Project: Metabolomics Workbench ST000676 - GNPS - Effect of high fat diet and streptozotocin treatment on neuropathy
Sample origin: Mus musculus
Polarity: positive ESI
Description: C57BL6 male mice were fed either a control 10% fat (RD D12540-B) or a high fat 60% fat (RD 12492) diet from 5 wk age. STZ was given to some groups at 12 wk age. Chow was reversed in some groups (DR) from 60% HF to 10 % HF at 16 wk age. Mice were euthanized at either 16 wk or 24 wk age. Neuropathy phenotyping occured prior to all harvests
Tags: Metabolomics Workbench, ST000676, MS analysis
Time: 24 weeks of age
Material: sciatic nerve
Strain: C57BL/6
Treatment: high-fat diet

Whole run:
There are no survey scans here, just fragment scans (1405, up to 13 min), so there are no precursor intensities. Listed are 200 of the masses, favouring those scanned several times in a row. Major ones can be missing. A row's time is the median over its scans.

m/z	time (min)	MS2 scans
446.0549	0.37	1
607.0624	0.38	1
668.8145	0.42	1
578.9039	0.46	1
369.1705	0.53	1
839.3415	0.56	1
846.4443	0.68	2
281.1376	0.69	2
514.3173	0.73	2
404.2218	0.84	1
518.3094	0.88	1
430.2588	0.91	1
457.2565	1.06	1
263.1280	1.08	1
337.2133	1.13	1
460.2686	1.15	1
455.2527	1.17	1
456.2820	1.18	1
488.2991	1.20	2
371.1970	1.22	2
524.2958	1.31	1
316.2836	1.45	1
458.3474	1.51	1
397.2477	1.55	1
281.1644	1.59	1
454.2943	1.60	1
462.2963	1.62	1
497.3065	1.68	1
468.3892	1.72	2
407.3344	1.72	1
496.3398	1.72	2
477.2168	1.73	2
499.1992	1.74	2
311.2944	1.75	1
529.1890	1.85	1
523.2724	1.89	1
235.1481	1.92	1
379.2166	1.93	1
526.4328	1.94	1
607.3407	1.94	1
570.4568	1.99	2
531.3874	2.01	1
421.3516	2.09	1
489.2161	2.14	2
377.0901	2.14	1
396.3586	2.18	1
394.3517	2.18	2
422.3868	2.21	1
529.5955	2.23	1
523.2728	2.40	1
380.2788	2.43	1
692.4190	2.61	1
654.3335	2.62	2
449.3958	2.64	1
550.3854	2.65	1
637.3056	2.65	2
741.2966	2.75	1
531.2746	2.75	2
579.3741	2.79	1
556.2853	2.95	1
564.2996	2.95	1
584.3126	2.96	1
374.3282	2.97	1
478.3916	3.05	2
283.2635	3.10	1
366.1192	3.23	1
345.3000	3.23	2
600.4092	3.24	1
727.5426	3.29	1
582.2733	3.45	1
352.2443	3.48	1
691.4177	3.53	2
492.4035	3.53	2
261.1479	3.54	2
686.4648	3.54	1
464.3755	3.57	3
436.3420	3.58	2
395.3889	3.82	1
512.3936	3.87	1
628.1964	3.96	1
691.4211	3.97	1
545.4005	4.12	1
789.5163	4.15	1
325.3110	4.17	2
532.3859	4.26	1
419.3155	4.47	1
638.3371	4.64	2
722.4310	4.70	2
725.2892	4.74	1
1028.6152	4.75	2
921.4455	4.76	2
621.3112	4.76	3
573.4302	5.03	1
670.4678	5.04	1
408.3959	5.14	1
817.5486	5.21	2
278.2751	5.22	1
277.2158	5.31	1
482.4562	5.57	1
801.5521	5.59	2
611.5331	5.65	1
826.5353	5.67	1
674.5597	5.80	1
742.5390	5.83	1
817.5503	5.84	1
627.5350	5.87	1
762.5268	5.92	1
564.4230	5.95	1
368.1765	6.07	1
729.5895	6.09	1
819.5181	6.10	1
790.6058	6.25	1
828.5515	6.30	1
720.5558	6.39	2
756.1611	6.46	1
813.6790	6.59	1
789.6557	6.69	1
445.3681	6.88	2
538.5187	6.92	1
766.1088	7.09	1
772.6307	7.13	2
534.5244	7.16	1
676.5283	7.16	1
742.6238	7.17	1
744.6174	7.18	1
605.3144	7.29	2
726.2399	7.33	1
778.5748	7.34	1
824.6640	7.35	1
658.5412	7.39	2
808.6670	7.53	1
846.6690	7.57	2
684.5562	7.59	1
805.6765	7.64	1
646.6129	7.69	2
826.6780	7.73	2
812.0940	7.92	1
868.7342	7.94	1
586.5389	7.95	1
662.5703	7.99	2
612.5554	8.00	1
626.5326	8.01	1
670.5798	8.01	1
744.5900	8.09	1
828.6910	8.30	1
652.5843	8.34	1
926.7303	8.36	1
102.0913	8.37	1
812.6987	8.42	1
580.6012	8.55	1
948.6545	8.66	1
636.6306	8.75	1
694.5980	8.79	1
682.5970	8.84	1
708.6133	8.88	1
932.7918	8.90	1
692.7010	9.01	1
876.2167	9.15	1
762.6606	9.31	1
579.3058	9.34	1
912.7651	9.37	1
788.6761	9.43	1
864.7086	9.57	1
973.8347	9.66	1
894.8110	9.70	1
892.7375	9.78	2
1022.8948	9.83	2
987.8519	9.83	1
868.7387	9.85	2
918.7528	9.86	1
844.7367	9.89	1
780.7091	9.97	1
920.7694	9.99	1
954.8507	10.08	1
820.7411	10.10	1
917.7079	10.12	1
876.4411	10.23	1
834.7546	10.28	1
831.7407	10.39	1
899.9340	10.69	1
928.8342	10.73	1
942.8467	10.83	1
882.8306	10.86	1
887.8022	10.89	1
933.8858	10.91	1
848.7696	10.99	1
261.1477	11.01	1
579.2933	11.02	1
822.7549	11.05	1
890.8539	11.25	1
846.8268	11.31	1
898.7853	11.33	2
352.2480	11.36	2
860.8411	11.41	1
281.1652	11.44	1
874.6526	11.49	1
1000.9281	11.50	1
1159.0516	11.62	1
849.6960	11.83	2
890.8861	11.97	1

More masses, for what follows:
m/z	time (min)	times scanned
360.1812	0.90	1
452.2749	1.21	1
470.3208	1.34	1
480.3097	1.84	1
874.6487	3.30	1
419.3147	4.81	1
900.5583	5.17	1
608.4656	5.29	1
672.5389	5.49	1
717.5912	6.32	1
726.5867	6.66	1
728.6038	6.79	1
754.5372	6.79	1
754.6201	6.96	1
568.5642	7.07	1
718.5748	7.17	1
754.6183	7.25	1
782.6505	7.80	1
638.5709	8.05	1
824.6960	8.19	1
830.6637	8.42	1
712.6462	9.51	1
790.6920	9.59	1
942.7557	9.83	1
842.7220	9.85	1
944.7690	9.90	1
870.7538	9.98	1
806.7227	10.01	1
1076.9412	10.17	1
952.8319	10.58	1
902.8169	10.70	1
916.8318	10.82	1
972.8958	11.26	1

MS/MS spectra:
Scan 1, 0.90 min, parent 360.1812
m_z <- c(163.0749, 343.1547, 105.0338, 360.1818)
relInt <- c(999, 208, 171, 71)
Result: Tentatively Di(propylene glycol) dibenzoate, CC(COCC(C)OC(=O)c1ccccc1)OC(=O)c1ccccc1 or a related isomer (C20H22O5, [M+NH4]+). Estimated probability 0.58.
Peak assignments: m/z 105.0338 C7H5O+; m/z 163.0749 C10H11O2+; m/z 343.1547 C20H23O5+ (NH3 lost); m/z 360.1818 precursor
Chance of each structure for C20H22O5 [M+NH4]+: Di(propylene glycol) dibenzoate, CC(COCC(C)OC(=O)c1ccccc1)OC(=O)c1ccccc1 0.40; 3-(3-benzoyloxypropoxy)propyl benzoate, O=C(OCCCOCCCOC(=O)c1ccccc1)c1ccccc1 0.08; 2-(2-benzoyloxypropoxy)propyl benzoate, CC(COC(=O)c1ccccc1)OCC(C)OC(=O)c1ccccc1 0.04; 2-(1-benzoyloxypropan-2-yloxy)propyl benzoate, CC(COC(=O)c1ccccc1)OC(C)COC(=O)c1ccccc1 0.03; not listed 0.45

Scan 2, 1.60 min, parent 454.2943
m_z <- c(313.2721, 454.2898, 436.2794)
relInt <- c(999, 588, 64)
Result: lysophosphatidylethanolamine; LPE 16:0; C21H44NO7P; [M+H]+.
Peak assignments: m/z 313.2721 C19H37O3+; m/z 436.2794 C21H43NO6P+ (H2O lost); m/z 454.2898 precursor

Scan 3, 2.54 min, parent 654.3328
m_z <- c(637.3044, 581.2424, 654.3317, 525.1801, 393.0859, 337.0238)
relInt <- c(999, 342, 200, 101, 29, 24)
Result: [M+NH4]+ of C33H50O8P2; best candidate, uncertain: CC(C)(C)c1ccc(OP2(=O)OCC3(CO2)COP(=O)(Oc2ccc(C(C)(C)C)cc2C(C)(C)C)OC3)c(C(C)(C)C)c1. Estimated probability 0.63.
Peak assignments: m/z 525.1801 C25H35O8P2+; m/z 581.2424 C29H43O8P2+ (C4H11N lost); m/z 637.3044 C33H51O8P2+ (NH3 lost); m/z 654.3317 precursor
Chance of each structure for C33H50O8P2 [M+NH4]+: CC(C)(C)c1ccc(OP2(=O)OCC3(CO2)COP(=O)(Oc2ccc(C(C)(C)C)cc2C(C)(C)C)OC3)c(C(C)(C)C)c1 0.63; not listed 0.37

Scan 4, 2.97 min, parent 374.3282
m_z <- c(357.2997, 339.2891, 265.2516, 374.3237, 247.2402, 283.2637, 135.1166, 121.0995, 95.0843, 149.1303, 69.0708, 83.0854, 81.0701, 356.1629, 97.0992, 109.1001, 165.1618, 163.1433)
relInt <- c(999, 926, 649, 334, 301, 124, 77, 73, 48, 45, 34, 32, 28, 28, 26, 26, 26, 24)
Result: Lipid MG 18:1 (C21H40O4, [M+NH4]+); chains and positions are not fixed. Estimated probability 0.91.
Peak assignments: m/z 95.0843 C7H11+; m/z 135.1166 C10H15+; m/z 247.2402 C18H31+; m/z 265.2516 C18H33O+; m/z 283.2637 C18H35O2+ (C3H9NO2 lost); m/z 339.2891 C21H39O3+ (H2O + NH3 lost); m/z 357.2997 C21H41O4+ (NH3 lost); m/z 374.3237 precursor

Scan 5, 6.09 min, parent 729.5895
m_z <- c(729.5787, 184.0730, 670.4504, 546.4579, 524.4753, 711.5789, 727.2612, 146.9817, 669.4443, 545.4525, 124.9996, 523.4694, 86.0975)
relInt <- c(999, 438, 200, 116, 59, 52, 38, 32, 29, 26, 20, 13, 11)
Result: Lipid SM 36:2;O2 (C41H81N2O6P, [M+H]+); chains and positions are not fixed. Estimated probability 1.00.
Peak assignments: m/z 124.9996 C2H6O4P+; m/z 184.0730 C5H15NO4P+; m/z 711.5789 C41H80N2O5P+ (H2O lost)

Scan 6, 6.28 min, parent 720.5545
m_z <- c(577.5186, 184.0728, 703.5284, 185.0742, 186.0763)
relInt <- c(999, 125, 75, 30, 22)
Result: Tentatively 1-palmitoyl-2-oleoyl-glycero-3-phosphoethanol, CCCCCCCCC=CCCCCCCCC(=O)OC(COC(=O)CCCCCCCCCCCCCCC)COP(=O)(O)OCC or a related isomer (C39H75O8P, [M+NH4]+). Estimated probability 0.57. Likely class: Glycerophospholipids.
Peak assignments: m/z 184.0728 C5H15NO4P+; m/z 577.5186 C37H69O4+; m/z 703.5284 C39H76O8P+ (NH3 lost)

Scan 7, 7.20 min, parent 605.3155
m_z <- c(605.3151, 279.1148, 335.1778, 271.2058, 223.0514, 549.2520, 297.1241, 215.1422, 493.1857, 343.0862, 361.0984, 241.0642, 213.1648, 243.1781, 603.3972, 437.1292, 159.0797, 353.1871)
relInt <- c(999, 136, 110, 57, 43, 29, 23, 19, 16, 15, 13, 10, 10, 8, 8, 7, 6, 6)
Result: Bis (2,4-di-tert-butylphenyl) pentaerythritol diphosphite, C33H50O6P2, [M+H]+, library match (level 2). SMILES CC(C)(C)c1ccc(OP2OCC3(CO2)COP(Oc2ccc(C(C)(C)C)cc2C(C)(C)C)OC3)c(C(C)(C)C)c1.
Peak assignments: m/z 159.0797 C11H11O+; m/z 215.1422 C15H19O+; m/z 223.0514 C11H12O3P+; m/z 271.2058 C19H27O+; m/z 335.1778 C19H28O3P+; m/z 605.3151 precursor

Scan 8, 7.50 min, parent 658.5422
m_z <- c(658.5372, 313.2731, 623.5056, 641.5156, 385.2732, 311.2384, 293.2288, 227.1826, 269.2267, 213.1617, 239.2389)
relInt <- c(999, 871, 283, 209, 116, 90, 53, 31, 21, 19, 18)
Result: [M+NH4]+ of DG 16:0_22:6, C41H68O5 (rule-based lipid annotation). Double-bond positions are not determined.
Peak assignments: m/z 313.2731 C19H37O3+; m/z 385.2732 C25H37O3+; m/z 641.5156 C41H69O5+ (NH3 lost); m/z 658.5372 precursor

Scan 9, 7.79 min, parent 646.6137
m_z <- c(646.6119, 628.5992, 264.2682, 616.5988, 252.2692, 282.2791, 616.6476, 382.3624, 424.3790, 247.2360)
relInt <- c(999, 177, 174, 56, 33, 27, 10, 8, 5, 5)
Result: The fragments point to ceramide: Cer 18:1;O2/24:2, C42H79NO3, [M+H]+. Double-bond positions are not determined.
Peak assignments: m/z 252.2692 C17H34N+; m/z 264.2682 C18H34N+; m/z 282.2791 C18H36NO+; m/z 616.5988 C41H78NO2+ (CH2O lost); m/z 628.5992 C42H78NO2+ (H2O lost); m/z 646.6119 precursor

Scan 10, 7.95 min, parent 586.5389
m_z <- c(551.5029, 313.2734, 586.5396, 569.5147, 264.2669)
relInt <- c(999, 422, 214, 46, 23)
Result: DG 16:0_16:0, C35H68O5, [M+NH4]+; diacylglycerol by its class-specific fragments.
Peak assignments: m/z 313.2734 C19H37O3+; m/z 551.5029 C35H67O4+ (H2O + NH3 lost); m/z 569.5147 C35H69O5+ (NH3 lost); m/z 586.5396 precursor

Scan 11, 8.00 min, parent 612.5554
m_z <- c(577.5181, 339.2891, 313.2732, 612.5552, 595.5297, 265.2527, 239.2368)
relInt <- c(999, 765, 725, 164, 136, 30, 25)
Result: The fragments point to diacylglycerol: DG 16:0_18:1, C37H70O5, [M+NH4]+.
Peak assignments: m/z 313.2732 C19H37O3+; m/z 339.2891 C21H39O3+; m/z 577.5181 C37H69O4+ (H2O + NH3 lost); m/z 595.5297 C37H71O5+ (NH3 lost); m/z 612.5552 precursor

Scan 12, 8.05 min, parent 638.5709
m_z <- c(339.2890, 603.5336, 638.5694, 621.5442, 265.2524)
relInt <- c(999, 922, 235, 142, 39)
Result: Lipid: DG 18:1_18:1 (C39H72O5, [M+NH4]+).
Peak assignments: m/z 339.2890 C21H39O3+; m/z 603.5336 C39H71O4+ (H2O + NH3 lost); m/z 621.5442 C39H73O5+ (NH3 lost); m/z 638.5694 precursor

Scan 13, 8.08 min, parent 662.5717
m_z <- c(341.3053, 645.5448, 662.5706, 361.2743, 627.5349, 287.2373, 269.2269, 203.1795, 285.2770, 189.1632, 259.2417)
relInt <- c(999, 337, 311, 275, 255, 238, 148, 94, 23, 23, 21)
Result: [M+NH4]+ of DG 18:0_20:4, C41H72O5 (rule-based lipid annotation).
Peak assignments: m/z 203.1795 C15H23+; m/z 269.2269 C20H29+; m/z 287.2373 C20H31O+; m/z 341.3053 C21H41O3+; m/z 361.2743 C23H37O3+; m/z 627.5349 C41H71O4+ (H2O + NH3 lost); m/z 645.5448 C41H73O5+ (NH3 lost); m/z 662.5706 precursor

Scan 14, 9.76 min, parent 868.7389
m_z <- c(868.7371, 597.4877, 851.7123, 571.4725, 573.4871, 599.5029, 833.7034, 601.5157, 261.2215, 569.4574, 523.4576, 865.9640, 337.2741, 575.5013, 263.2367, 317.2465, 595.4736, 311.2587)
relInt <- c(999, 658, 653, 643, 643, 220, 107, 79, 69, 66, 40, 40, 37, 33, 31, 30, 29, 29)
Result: Lipid: TG 52:6 (C55H94O6, [M+NH4]+).
Peak assignments: m/z 261.2215 C18H29O+; m/z 263.2367 C18H31O+; m/z 311.2587 C19H35O3+; m/z 317.2465 C21H33O2+; m/z 337.2741 C21H37O3+; m/z 569.4574 C37H61O4+; m/z 571.4725 C37H63O4+; m/z 573.4871 C37H65O4+; m/z 575.5013 C37H67O4+; m/z 595.4736 C39H63O4+; m/z 597.4877 C39H65O4+; m/z 599.5029 C39H67O4+; m/z 601.5157 C39H69O4+; m/z 833.7034 C55H93O5+ (H2O + NH3 lost); m/z 851.7123 C55H95O6+ (NH3 lost); m/z 868.7371 precursor

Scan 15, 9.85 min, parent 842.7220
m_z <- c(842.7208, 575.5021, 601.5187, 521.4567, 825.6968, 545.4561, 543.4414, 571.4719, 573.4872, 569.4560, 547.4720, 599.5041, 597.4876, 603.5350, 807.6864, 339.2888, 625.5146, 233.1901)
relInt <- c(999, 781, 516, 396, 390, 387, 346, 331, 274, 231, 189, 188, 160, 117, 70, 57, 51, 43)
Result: [M+NH4]+ of TG 50:5, C53H92O6 (rule-based lipid annotation).
Peak assignments: m/z 233.1901 C16H25O+; m/z 339.2888 C21H39O3+; m/z 521.4567 C33H61O4+; m/z 543.4414 C35H59O4+; m/z 545.4561 C35H61O4+; m/z 547.4720 C35H63O4+; m/z 569.4560 C37H61O4+; m/z 571.4719 C37H63O4+; m/z 573.4872 C37H65O4+; m/z 575.5021 C37H67O4+; m/z 597.4876 C39H65O4+; m/z 599.5041 C39H67O4+; m/z 601.5187 C39H69O4+; m/z 603.5350 C39H71O4+; m/z 625.5146 C41H69O4+; m/z 807.6864 C53H91O5+ (H2O + NH3 lost); m/z 825.6968 C53H93O6+ (NH3 lost); m/z 842.7208 precursor

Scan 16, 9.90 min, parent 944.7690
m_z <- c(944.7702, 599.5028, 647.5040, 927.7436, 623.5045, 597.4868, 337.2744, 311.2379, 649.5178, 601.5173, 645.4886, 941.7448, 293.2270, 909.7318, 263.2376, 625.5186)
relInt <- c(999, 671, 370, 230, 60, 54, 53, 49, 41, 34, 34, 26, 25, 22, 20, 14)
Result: Level 3: TG 58:10 | C61H98O6 | [M+NH4]+.
Peak assignments: m/z 337.2744 C21H37O3+; m/z 597.4868 C39H65O4+; m/z 599.5028 C39H67O4+; m/z 601.5173 C39H69O4+; m/z 645.4886 C43H65O4+; m/z 647.5040 C43H67O4+; m/z 649.5178 C43H69O4+; m/z 927.7436 C61H99O6+ (NH3 lost); m/z 944.7702 precursor

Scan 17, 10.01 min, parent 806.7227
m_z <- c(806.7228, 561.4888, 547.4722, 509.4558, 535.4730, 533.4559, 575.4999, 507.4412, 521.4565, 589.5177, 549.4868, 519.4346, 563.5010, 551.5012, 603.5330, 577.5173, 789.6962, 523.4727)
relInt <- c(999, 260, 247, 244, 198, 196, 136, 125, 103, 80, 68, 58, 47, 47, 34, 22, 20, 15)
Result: Lipid: TG 47:2 (C50H92O6, [M+NH4]+).
Peak assignments: m/z 507.4412 C32H59O4+; m/z 509.4558 C32H61O4+; m/z 521.4565 C33H61O4+; m/z 523.4727 C33H63O4+; m/z 533.4559 C34H61O4+; m/z 535.4730 C34H63O4+; m/z 547.4722 C35H63O4+; m/z 549.4868 C35H65O4+; m/z 551.5012 C35H67O4+; m/z 561.4888 C36H65O4+; m/z 563.5010 C36H67O4+; m/z 575.4999 C37H67O4+; m/z 577.5173 C37H69O4+; m/z 589.5177 C38H69O4+; m/z 603.5330 C39H71O4+; m/z 789.6962 C50H93O6+ (NH3 lost); m/z 806.7228 precursor

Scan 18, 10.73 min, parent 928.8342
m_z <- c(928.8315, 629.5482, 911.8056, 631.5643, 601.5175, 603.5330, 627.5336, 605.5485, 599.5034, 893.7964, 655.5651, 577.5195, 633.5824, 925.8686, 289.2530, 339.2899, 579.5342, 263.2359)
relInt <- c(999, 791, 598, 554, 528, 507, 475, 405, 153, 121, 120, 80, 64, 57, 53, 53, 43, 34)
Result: [M+NH4]+ of TG 56:4, C59H106O6 (rule-based lipid annotation).
Peak assignments: m/z 263.2359 C18H31O+; m/z 289.2530 C20H33O+; m/z 339.2899 C21H39O3+; m/z 577.5195 C37H69O4+; m/z 579.5342 C37H71O4+; m/z 599.5034 C39H67O4+; m/z 601.5175 C39H69O4+; m/z 603.5330 C39H71O4+; m/z 605.5485 C39H73O4+; m/z 627.5336 C41H71O4+; m/z 629.5482 C41H73O4+; m/z 631.5643 C41H75O4+; m/z 633.5824 C41H77O4+; m/z 655.5651 C43H75O4+; m/z 893.7964 C59H105O5+ (H2O + NH3 lost); m/z 911.8056 C59H107O6+ (NH3 lost); m/z 928.8315 precursor

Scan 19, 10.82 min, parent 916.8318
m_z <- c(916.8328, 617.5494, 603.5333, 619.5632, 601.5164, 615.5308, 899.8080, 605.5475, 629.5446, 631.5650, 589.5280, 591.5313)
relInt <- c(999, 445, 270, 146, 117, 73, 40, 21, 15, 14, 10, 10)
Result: [M+NH4]+ of TG 55:3, C58H106O6 (rule-based lipid annotation).
Peak assignments: m/z 601.5164 C39H69O4+; m/z 603.5333 C39H71O4+; m/z 605.5475 C39H73O4+; m/z 615.5308 C40H71O4+; m/z 617.5494 C40H73O4+; m/z 619.5632 C40H75O4+; m/z 899.8080 C58H107O6+ (NH3 lost); m/z 916.8328 precursor

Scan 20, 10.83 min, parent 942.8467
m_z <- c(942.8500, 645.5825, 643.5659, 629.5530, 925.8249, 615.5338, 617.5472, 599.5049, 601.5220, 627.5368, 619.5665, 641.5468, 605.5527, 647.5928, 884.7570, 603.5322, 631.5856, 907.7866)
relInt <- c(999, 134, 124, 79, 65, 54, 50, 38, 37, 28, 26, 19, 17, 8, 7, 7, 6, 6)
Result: Lipid: TG 57:4 (C60H108O6, [M+NH4]+). Only the total of carbons and double bonds is known.
Peak assignments: m/z 603.5322 C39H71O4+; m/z 615.5338 C40H71O4+; m/z 617.5472 C40H73O4+; m/z 619.5665 C40H75O4+; m/z 631.5856 C38H79O6+; m/z 641.5468 C42H73O4+; m/z 643.5659 C42H75O4+; m/z 645.5825 C42H77O4+; m/z 647.5928 C42H79O4+; m/z 942.8500 precursor

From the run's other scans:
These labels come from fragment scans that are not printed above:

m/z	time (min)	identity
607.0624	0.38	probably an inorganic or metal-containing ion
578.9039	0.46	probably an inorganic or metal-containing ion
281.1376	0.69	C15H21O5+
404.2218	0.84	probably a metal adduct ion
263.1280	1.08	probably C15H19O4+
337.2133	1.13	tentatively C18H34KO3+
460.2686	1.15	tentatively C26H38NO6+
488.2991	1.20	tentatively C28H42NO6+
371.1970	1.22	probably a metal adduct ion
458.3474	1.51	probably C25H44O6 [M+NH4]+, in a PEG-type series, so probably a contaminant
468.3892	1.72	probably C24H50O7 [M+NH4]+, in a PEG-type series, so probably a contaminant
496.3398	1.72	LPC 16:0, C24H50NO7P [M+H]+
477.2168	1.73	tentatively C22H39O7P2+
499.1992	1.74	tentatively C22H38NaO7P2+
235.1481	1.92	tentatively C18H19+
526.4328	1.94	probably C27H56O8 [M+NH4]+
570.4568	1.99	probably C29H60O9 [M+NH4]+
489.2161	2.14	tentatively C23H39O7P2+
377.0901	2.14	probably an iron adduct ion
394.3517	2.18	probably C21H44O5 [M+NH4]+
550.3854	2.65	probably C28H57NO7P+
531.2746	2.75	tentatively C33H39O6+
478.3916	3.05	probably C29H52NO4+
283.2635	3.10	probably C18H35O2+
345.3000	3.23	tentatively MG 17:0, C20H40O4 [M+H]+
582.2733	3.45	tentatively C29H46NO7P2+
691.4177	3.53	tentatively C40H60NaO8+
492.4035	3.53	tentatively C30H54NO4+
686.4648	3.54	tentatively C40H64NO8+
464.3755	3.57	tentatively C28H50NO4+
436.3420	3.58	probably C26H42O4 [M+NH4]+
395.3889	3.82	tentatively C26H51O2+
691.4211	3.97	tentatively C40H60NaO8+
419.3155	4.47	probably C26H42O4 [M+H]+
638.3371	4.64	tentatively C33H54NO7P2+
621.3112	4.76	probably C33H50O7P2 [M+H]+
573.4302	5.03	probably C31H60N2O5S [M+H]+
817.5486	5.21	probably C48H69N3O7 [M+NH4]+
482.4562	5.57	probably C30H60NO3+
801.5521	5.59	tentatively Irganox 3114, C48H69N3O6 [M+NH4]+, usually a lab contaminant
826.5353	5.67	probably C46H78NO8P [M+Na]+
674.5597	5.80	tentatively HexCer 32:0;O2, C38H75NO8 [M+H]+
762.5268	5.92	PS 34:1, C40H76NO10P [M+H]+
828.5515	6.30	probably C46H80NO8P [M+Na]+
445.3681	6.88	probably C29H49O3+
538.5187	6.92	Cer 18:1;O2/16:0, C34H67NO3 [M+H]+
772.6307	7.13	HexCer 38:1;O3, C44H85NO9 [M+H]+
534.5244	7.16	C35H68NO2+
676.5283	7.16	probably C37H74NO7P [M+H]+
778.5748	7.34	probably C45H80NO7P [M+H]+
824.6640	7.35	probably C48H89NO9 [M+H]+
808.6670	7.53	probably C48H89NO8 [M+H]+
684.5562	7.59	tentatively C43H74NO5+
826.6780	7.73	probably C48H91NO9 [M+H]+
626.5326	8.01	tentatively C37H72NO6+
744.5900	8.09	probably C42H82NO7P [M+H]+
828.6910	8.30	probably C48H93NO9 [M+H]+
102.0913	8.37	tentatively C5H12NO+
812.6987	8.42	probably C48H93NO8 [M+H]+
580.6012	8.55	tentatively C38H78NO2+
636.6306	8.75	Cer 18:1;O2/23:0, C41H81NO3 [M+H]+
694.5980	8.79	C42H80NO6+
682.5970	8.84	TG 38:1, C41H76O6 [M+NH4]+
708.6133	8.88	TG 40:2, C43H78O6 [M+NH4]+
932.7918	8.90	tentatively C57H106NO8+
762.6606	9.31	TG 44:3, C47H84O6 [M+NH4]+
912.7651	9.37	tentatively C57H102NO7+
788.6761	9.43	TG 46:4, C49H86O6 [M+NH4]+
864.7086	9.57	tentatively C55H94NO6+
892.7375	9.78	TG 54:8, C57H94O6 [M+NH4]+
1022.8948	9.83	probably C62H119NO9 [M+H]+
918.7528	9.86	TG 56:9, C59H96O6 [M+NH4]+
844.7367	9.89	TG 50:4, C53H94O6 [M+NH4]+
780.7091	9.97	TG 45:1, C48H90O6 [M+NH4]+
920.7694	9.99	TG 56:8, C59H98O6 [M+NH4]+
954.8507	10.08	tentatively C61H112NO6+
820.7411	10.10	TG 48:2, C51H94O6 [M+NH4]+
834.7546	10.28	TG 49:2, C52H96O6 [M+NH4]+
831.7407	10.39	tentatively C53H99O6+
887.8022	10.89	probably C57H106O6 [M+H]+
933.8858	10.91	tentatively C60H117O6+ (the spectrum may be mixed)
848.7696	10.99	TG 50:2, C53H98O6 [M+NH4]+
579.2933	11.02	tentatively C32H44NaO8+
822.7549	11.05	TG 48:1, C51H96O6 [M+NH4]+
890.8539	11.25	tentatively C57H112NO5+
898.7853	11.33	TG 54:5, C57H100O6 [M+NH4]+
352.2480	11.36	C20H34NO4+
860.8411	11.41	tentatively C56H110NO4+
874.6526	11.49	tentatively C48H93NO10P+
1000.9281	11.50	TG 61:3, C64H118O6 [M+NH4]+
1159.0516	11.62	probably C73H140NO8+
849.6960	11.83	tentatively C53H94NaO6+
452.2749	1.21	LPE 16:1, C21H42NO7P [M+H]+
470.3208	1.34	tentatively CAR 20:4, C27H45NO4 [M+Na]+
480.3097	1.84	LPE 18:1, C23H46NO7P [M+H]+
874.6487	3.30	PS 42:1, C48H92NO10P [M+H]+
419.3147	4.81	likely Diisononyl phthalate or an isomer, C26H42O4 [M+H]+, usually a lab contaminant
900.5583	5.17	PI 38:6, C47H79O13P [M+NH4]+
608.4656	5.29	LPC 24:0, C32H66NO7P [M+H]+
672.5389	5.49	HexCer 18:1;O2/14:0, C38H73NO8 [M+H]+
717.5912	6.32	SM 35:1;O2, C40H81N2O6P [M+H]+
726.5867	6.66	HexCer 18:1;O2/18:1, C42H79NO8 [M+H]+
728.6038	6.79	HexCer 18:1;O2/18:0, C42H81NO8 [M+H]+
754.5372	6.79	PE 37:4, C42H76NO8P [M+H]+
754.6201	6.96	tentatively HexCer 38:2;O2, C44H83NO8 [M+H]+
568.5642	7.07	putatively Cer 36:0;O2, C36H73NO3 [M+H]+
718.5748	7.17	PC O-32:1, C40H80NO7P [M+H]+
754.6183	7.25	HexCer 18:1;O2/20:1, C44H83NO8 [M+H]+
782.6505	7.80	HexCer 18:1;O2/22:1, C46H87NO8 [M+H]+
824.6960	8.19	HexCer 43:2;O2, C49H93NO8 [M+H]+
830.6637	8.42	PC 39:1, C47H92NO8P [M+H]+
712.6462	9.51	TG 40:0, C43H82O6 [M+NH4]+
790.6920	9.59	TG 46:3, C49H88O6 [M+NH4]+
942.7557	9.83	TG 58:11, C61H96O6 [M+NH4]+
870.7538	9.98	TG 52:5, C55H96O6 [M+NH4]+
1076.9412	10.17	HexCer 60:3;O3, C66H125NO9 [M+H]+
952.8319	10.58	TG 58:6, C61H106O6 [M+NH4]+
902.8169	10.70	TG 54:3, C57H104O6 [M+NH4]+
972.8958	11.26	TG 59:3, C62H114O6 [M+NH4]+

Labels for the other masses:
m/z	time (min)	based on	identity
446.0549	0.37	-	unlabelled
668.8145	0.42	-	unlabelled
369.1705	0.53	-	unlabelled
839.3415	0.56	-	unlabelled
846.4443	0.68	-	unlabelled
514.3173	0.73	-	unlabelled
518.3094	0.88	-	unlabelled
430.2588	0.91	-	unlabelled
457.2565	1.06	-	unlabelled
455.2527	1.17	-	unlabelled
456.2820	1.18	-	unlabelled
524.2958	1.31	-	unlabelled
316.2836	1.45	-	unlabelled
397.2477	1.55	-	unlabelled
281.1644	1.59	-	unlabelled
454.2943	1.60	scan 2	LPE 16:0, C21H44NO7P [M+H]+
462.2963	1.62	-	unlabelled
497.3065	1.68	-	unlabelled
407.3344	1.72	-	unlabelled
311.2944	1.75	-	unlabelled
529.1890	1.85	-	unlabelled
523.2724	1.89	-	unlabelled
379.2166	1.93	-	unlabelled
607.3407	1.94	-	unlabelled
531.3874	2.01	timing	probably [M+Na]+ of the molecule that gives 526.4328 (C27H56O8)
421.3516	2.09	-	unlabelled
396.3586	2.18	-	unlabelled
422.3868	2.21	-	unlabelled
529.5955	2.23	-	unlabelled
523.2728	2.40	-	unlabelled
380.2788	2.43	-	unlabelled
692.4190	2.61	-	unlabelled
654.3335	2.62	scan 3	tentatively CC(C)(C)c1ccc(OP2(=O)OCC3(CO2)COP(=O)(Oc2ccc(C(C)(C)C)cc2C(C)(C)C)OC3)c(C(C)(C)C)c1, C33H50O8P2 [M+NH4]+, usually a lab contaminant
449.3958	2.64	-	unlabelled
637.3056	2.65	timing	probably [M+H]+ of the molecule that gives 654.3335 (C33H50O8P2), usually a lab contaminant
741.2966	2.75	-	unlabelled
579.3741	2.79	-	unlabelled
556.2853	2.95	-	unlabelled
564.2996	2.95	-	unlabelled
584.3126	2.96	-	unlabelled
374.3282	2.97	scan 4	MG 18:1, C21H40O4 [M+NH4]+
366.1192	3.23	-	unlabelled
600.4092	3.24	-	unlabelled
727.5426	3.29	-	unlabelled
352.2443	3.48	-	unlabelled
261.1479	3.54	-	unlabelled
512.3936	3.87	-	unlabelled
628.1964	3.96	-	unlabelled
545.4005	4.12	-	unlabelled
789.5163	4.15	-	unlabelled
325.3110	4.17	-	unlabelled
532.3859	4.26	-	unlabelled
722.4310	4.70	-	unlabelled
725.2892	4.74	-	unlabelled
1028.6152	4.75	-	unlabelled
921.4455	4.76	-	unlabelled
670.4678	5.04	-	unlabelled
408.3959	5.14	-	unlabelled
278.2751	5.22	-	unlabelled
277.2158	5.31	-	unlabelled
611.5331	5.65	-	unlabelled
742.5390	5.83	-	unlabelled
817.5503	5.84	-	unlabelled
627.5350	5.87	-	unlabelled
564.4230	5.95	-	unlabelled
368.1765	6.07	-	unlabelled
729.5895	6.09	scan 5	SM 36:2;O2, C41H81N2O6P [M+H]+
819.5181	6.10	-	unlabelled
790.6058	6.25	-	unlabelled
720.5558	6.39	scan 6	tentatively 1-palmitoyl-2-oleoyl-glycero-3-phosphoethanol or an isomer, C39H75O8P [M+NH4]+
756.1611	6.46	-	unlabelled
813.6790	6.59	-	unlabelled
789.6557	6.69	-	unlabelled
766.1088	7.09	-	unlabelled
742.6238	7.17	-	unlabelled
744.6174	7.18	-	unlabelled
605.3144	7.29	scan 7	putatively Bis (2,4-di-tert-butylphenyl) pentaerythritol diphosphite, C33H50O6P2 [M+H]+, usually a lab contaminant
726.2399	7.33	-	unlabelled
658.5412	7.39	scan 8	DG 16:0_22:6, C41H68O5 [M+NH4]+
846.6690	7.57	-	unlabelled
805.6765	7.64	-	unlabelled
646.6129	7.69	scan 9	Cer 18:1;O2/24:2, C42H79NO3 [M+H]+
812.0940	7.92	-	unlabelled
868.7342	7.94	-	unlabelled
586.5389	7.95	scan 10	DG 16:0_16:0, C35H68O5 [M+NH4]+
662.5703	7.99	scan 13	DG 18:0_20:4, C41H72O5 [M+NH4]+
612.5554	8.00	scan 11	DG 16:0_18:1, C37H70O5 [M+NH4]+
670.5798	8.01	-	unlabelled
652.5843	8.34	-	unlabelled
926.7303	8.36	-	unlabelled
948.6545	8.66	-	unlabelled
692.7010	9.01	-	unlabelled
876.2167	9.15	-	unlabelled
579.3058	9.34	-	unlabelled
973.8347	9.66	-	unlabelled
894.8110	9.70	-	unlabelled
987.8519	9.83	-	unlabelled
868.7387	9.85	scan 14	TG 52:6, C55H94O6 [M+NH4]+
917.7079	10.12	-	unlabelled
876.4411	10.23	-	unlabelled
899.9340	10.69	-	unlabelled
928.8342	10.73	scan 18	TG 56:4, C59H106O6 [M+NH4]+
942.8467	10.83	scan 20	TG 57:4, C60H108O6 [M+NH4]+
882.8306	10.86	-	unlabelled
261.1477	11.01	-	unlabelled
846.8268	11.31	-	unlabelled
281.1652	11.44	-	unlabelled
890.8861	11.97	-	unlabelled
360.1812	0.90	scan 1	tentatively Di(propylene glycol) dibenzoate or an isomer, C20H22O5 [M+NH4]+, usually a lab contaminant
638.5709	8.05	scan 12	DG 18:1_18:1, C39H72O5 [M+NH4]+
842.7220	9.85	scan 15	TG 50:5, C53H92O6 [M+NH4]+
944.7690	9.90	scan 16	TG 58:10, C61H98O6 [M+NH4]+
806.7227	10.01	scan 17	TG 47:2, C50H92O6 [M+NH4]+
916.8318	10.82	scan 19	TG 55:3, C58H106O6 [M+NH4]+

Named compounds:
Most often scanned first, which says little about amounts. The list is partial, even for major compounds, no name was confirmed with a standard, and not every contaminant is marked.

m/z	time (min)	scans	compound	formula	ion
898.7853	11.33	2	TG 54:5	C57H100O6	[M+NH4]+
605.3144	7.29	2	putatively Bis (2,4-di-tert-butylphenyl) pentaerythritol diphosphite, usually a lab contaminant	C33H50O6P2	[M+H]+
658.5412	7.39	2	DG 16:0_22:6	C41H68O5	[M+NH4]+
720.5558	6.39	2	tentatively 1-palmitoyl-2-oleoyl-glycero-3-phosphoethanol or an isomer	C39H75O8P	[M+NH4]+
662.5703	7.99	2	DG 18:0_20:4	C41H72O5	[M+NH4]+
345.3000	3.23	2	tentatively MG 17:0	C20H40O4	[M+H]+
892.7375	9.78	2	TG 54:8	C57H94O6	[M+NH4]+
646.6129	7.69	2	Cer 18:1;O2/24:2	C42H79NO3	[M+H]+
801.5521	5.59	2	tentatively Irganox 3114, usually a lab contaminant	C48H69N3O6	[M+NH4]+
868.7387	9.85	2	TG 52:6	C55H94O6	[M+NH4]+
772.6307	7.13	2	HexCer 38:1;O3	C44H85NO9	[M+H]+
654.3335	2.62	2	tentatively CC(C)(C)c1ccc(OP2(=O)OCC3(CO2)COP(=O)(Oc2ccc(C(C)(C)C)cc2C(C)(C)C)OC3)c(C(C)(C)C)c1, usually a lab contaminant	C33H50O8P2	[M+NH4]+
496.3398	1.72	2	LPC 16:0	C24H50NO7P	[M+H]+
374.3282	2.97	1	MG 18:1	C21H40O4	[M+NH4]+
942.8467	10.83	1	TG 57:4	C60H108O6	[M+NH4]+
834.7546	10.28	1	TG 49:2	C52H96O6	[M+NH4]+
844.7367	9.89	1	TG 50:4	C53H94O6	[M+NH4]+
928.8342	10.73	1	TG 56:4	C59H106O6	[M+NH4]+
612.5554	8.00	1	DG 16:0_18:1	C37H70O5	[M+NH4]+
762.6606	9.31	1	TG 44:3	C47H84O6	[M+NH4]+
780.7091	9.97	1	TG 45:1	C48H90O6	[M+NH4]+
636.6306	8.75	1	Cer 18:1;O2/23:0	C41H81NO3	[M+H]+
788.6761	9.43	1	TG 46:4	C49H86O6	[M+NH4]+
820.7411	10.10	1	TG 48:2	C51H94O6	[M+NH4]+
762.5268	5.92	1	PS 34:1	C40H76NO10P	[M+H]+
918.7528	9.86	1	TG 56:9	C59H96O6	[M+NH4]+
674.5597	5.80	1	tentatively HexCer 32:0;O2	C38H75NO8	[M+H]+
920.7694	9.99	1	TG 56:8	C59H98O6	[M+NH4]+
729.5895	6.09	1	SM 36:2;O2	C41H81N2O6P	[M+H]+
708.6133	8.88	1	TG 40:2	C43H78O6	[M+NH4]+
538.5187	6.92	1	Cer 18:1;O2/16:0	C34H67NO3	[M+H]+
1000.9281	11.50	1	TG 61:3	C64H118O6	[M+NH4]+
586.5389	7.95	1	DG 16:0_16:0	C35H68O5	[M+NH4]+
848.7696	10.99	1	TG 50:2	C53H98O6	[M+NH4]+
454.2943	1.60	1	LPE 16:0	C21H44NO7P	[M+H]+
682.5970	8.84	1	TG 38:1	C41H76O6	[M+NH4]+
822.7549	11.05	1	TG 48:1	C51H96O6	[M+NH4]+
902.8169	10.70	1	TG 54:3	C57H104O6	[M+NH4]+
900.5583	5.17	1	PI 38:6	C47H79O13P	[M+NH4]+
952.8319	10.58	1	TG 58:6	C61H106O6	[M+NH4]+
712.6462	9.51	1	TG 40:0	C43H82O6	[M+NH4]+
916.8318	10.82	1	TG 55:3	C58H106O6	[M+NH4]+
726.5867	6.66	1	HexCer 18:1;O2/18:1	C42H79NO8	[M+H]+
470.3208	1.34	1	tentatively CAR 20:4	C27H45NO4	[M+Na]+
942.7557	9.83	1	TG 58:11	C61H96O6	[M+NH4]+
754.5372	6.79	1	PE 37:4	C42H76NO8P	[M+H]+
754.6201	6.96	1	tentatively HexCer 38:2;O2	C44H83NO8	[M+H]+
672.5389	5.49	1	HexCer 18:1;O2/14:0	C38H73NO8	[M+H]+
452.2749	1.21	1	LPE 16:1	C21H42NO7P	[M+H]+
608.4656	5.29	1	LPC 24:0	C32H66NO7P	[M+H]+
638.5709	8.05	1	DG 18:1_18:1	C39H72O5	[M+NH4]+
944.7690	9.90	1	TG 58:10	C61H98O6	[M+NH4]+
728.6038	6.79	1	HexCer 18:1;O2/18:0	C42H81NO8	[M+H]+
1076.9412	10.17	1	HexCer 60:3;O3	C66H125NO9	[M+H]+
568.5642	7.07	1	putatively Cer 36:0;O2	C36H73NO3	[M+H]+
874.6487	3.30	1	PS 42:1	C48H92NO10P	[M+H]+
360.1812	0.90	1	tentatively Di(propylene glycol) dibenzoate or an isomer, usually a lab contaminant	C20H22O5	[M+NH4]+
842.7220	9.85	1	TG 50:5	C53H92O6	[M+NH4]+
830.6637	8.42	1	PC 39:1	C47H92NO8P	[M+H]+
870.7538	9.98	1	TG 52:5	C55H96O6	[M+NH4]+
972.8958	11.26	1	TG 59:3	C62H114O6	[M+NH4]+
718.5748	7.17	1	PC O-32:1	C40H80NO7P	[M+H]+
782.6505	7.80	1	HexCer 18:1;O2/22:1	C46H87NO8	[M+H]+
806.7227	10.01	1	TG 47:2	C50H92O6	[M+NH4]+
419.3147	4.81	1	likely Diisononyl phthalate or an isomer, usually a lab contaminant	C26H42O4	[M+H]+
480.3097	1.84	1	LPE 18:1	C23H46NO7P	[M+H]+
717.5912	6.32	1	SM 35:1;O2	C40H81N2O6P	[M+H]+
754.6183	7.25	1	HexCer 18:1;O2/20:1	C44H83NO8	[M+H]+
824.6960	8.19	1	HexCer 43:2;O2	C49H93NO8	[M+H]+
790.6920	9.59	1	TG 46:3	C49H88O6	[M+NH4]+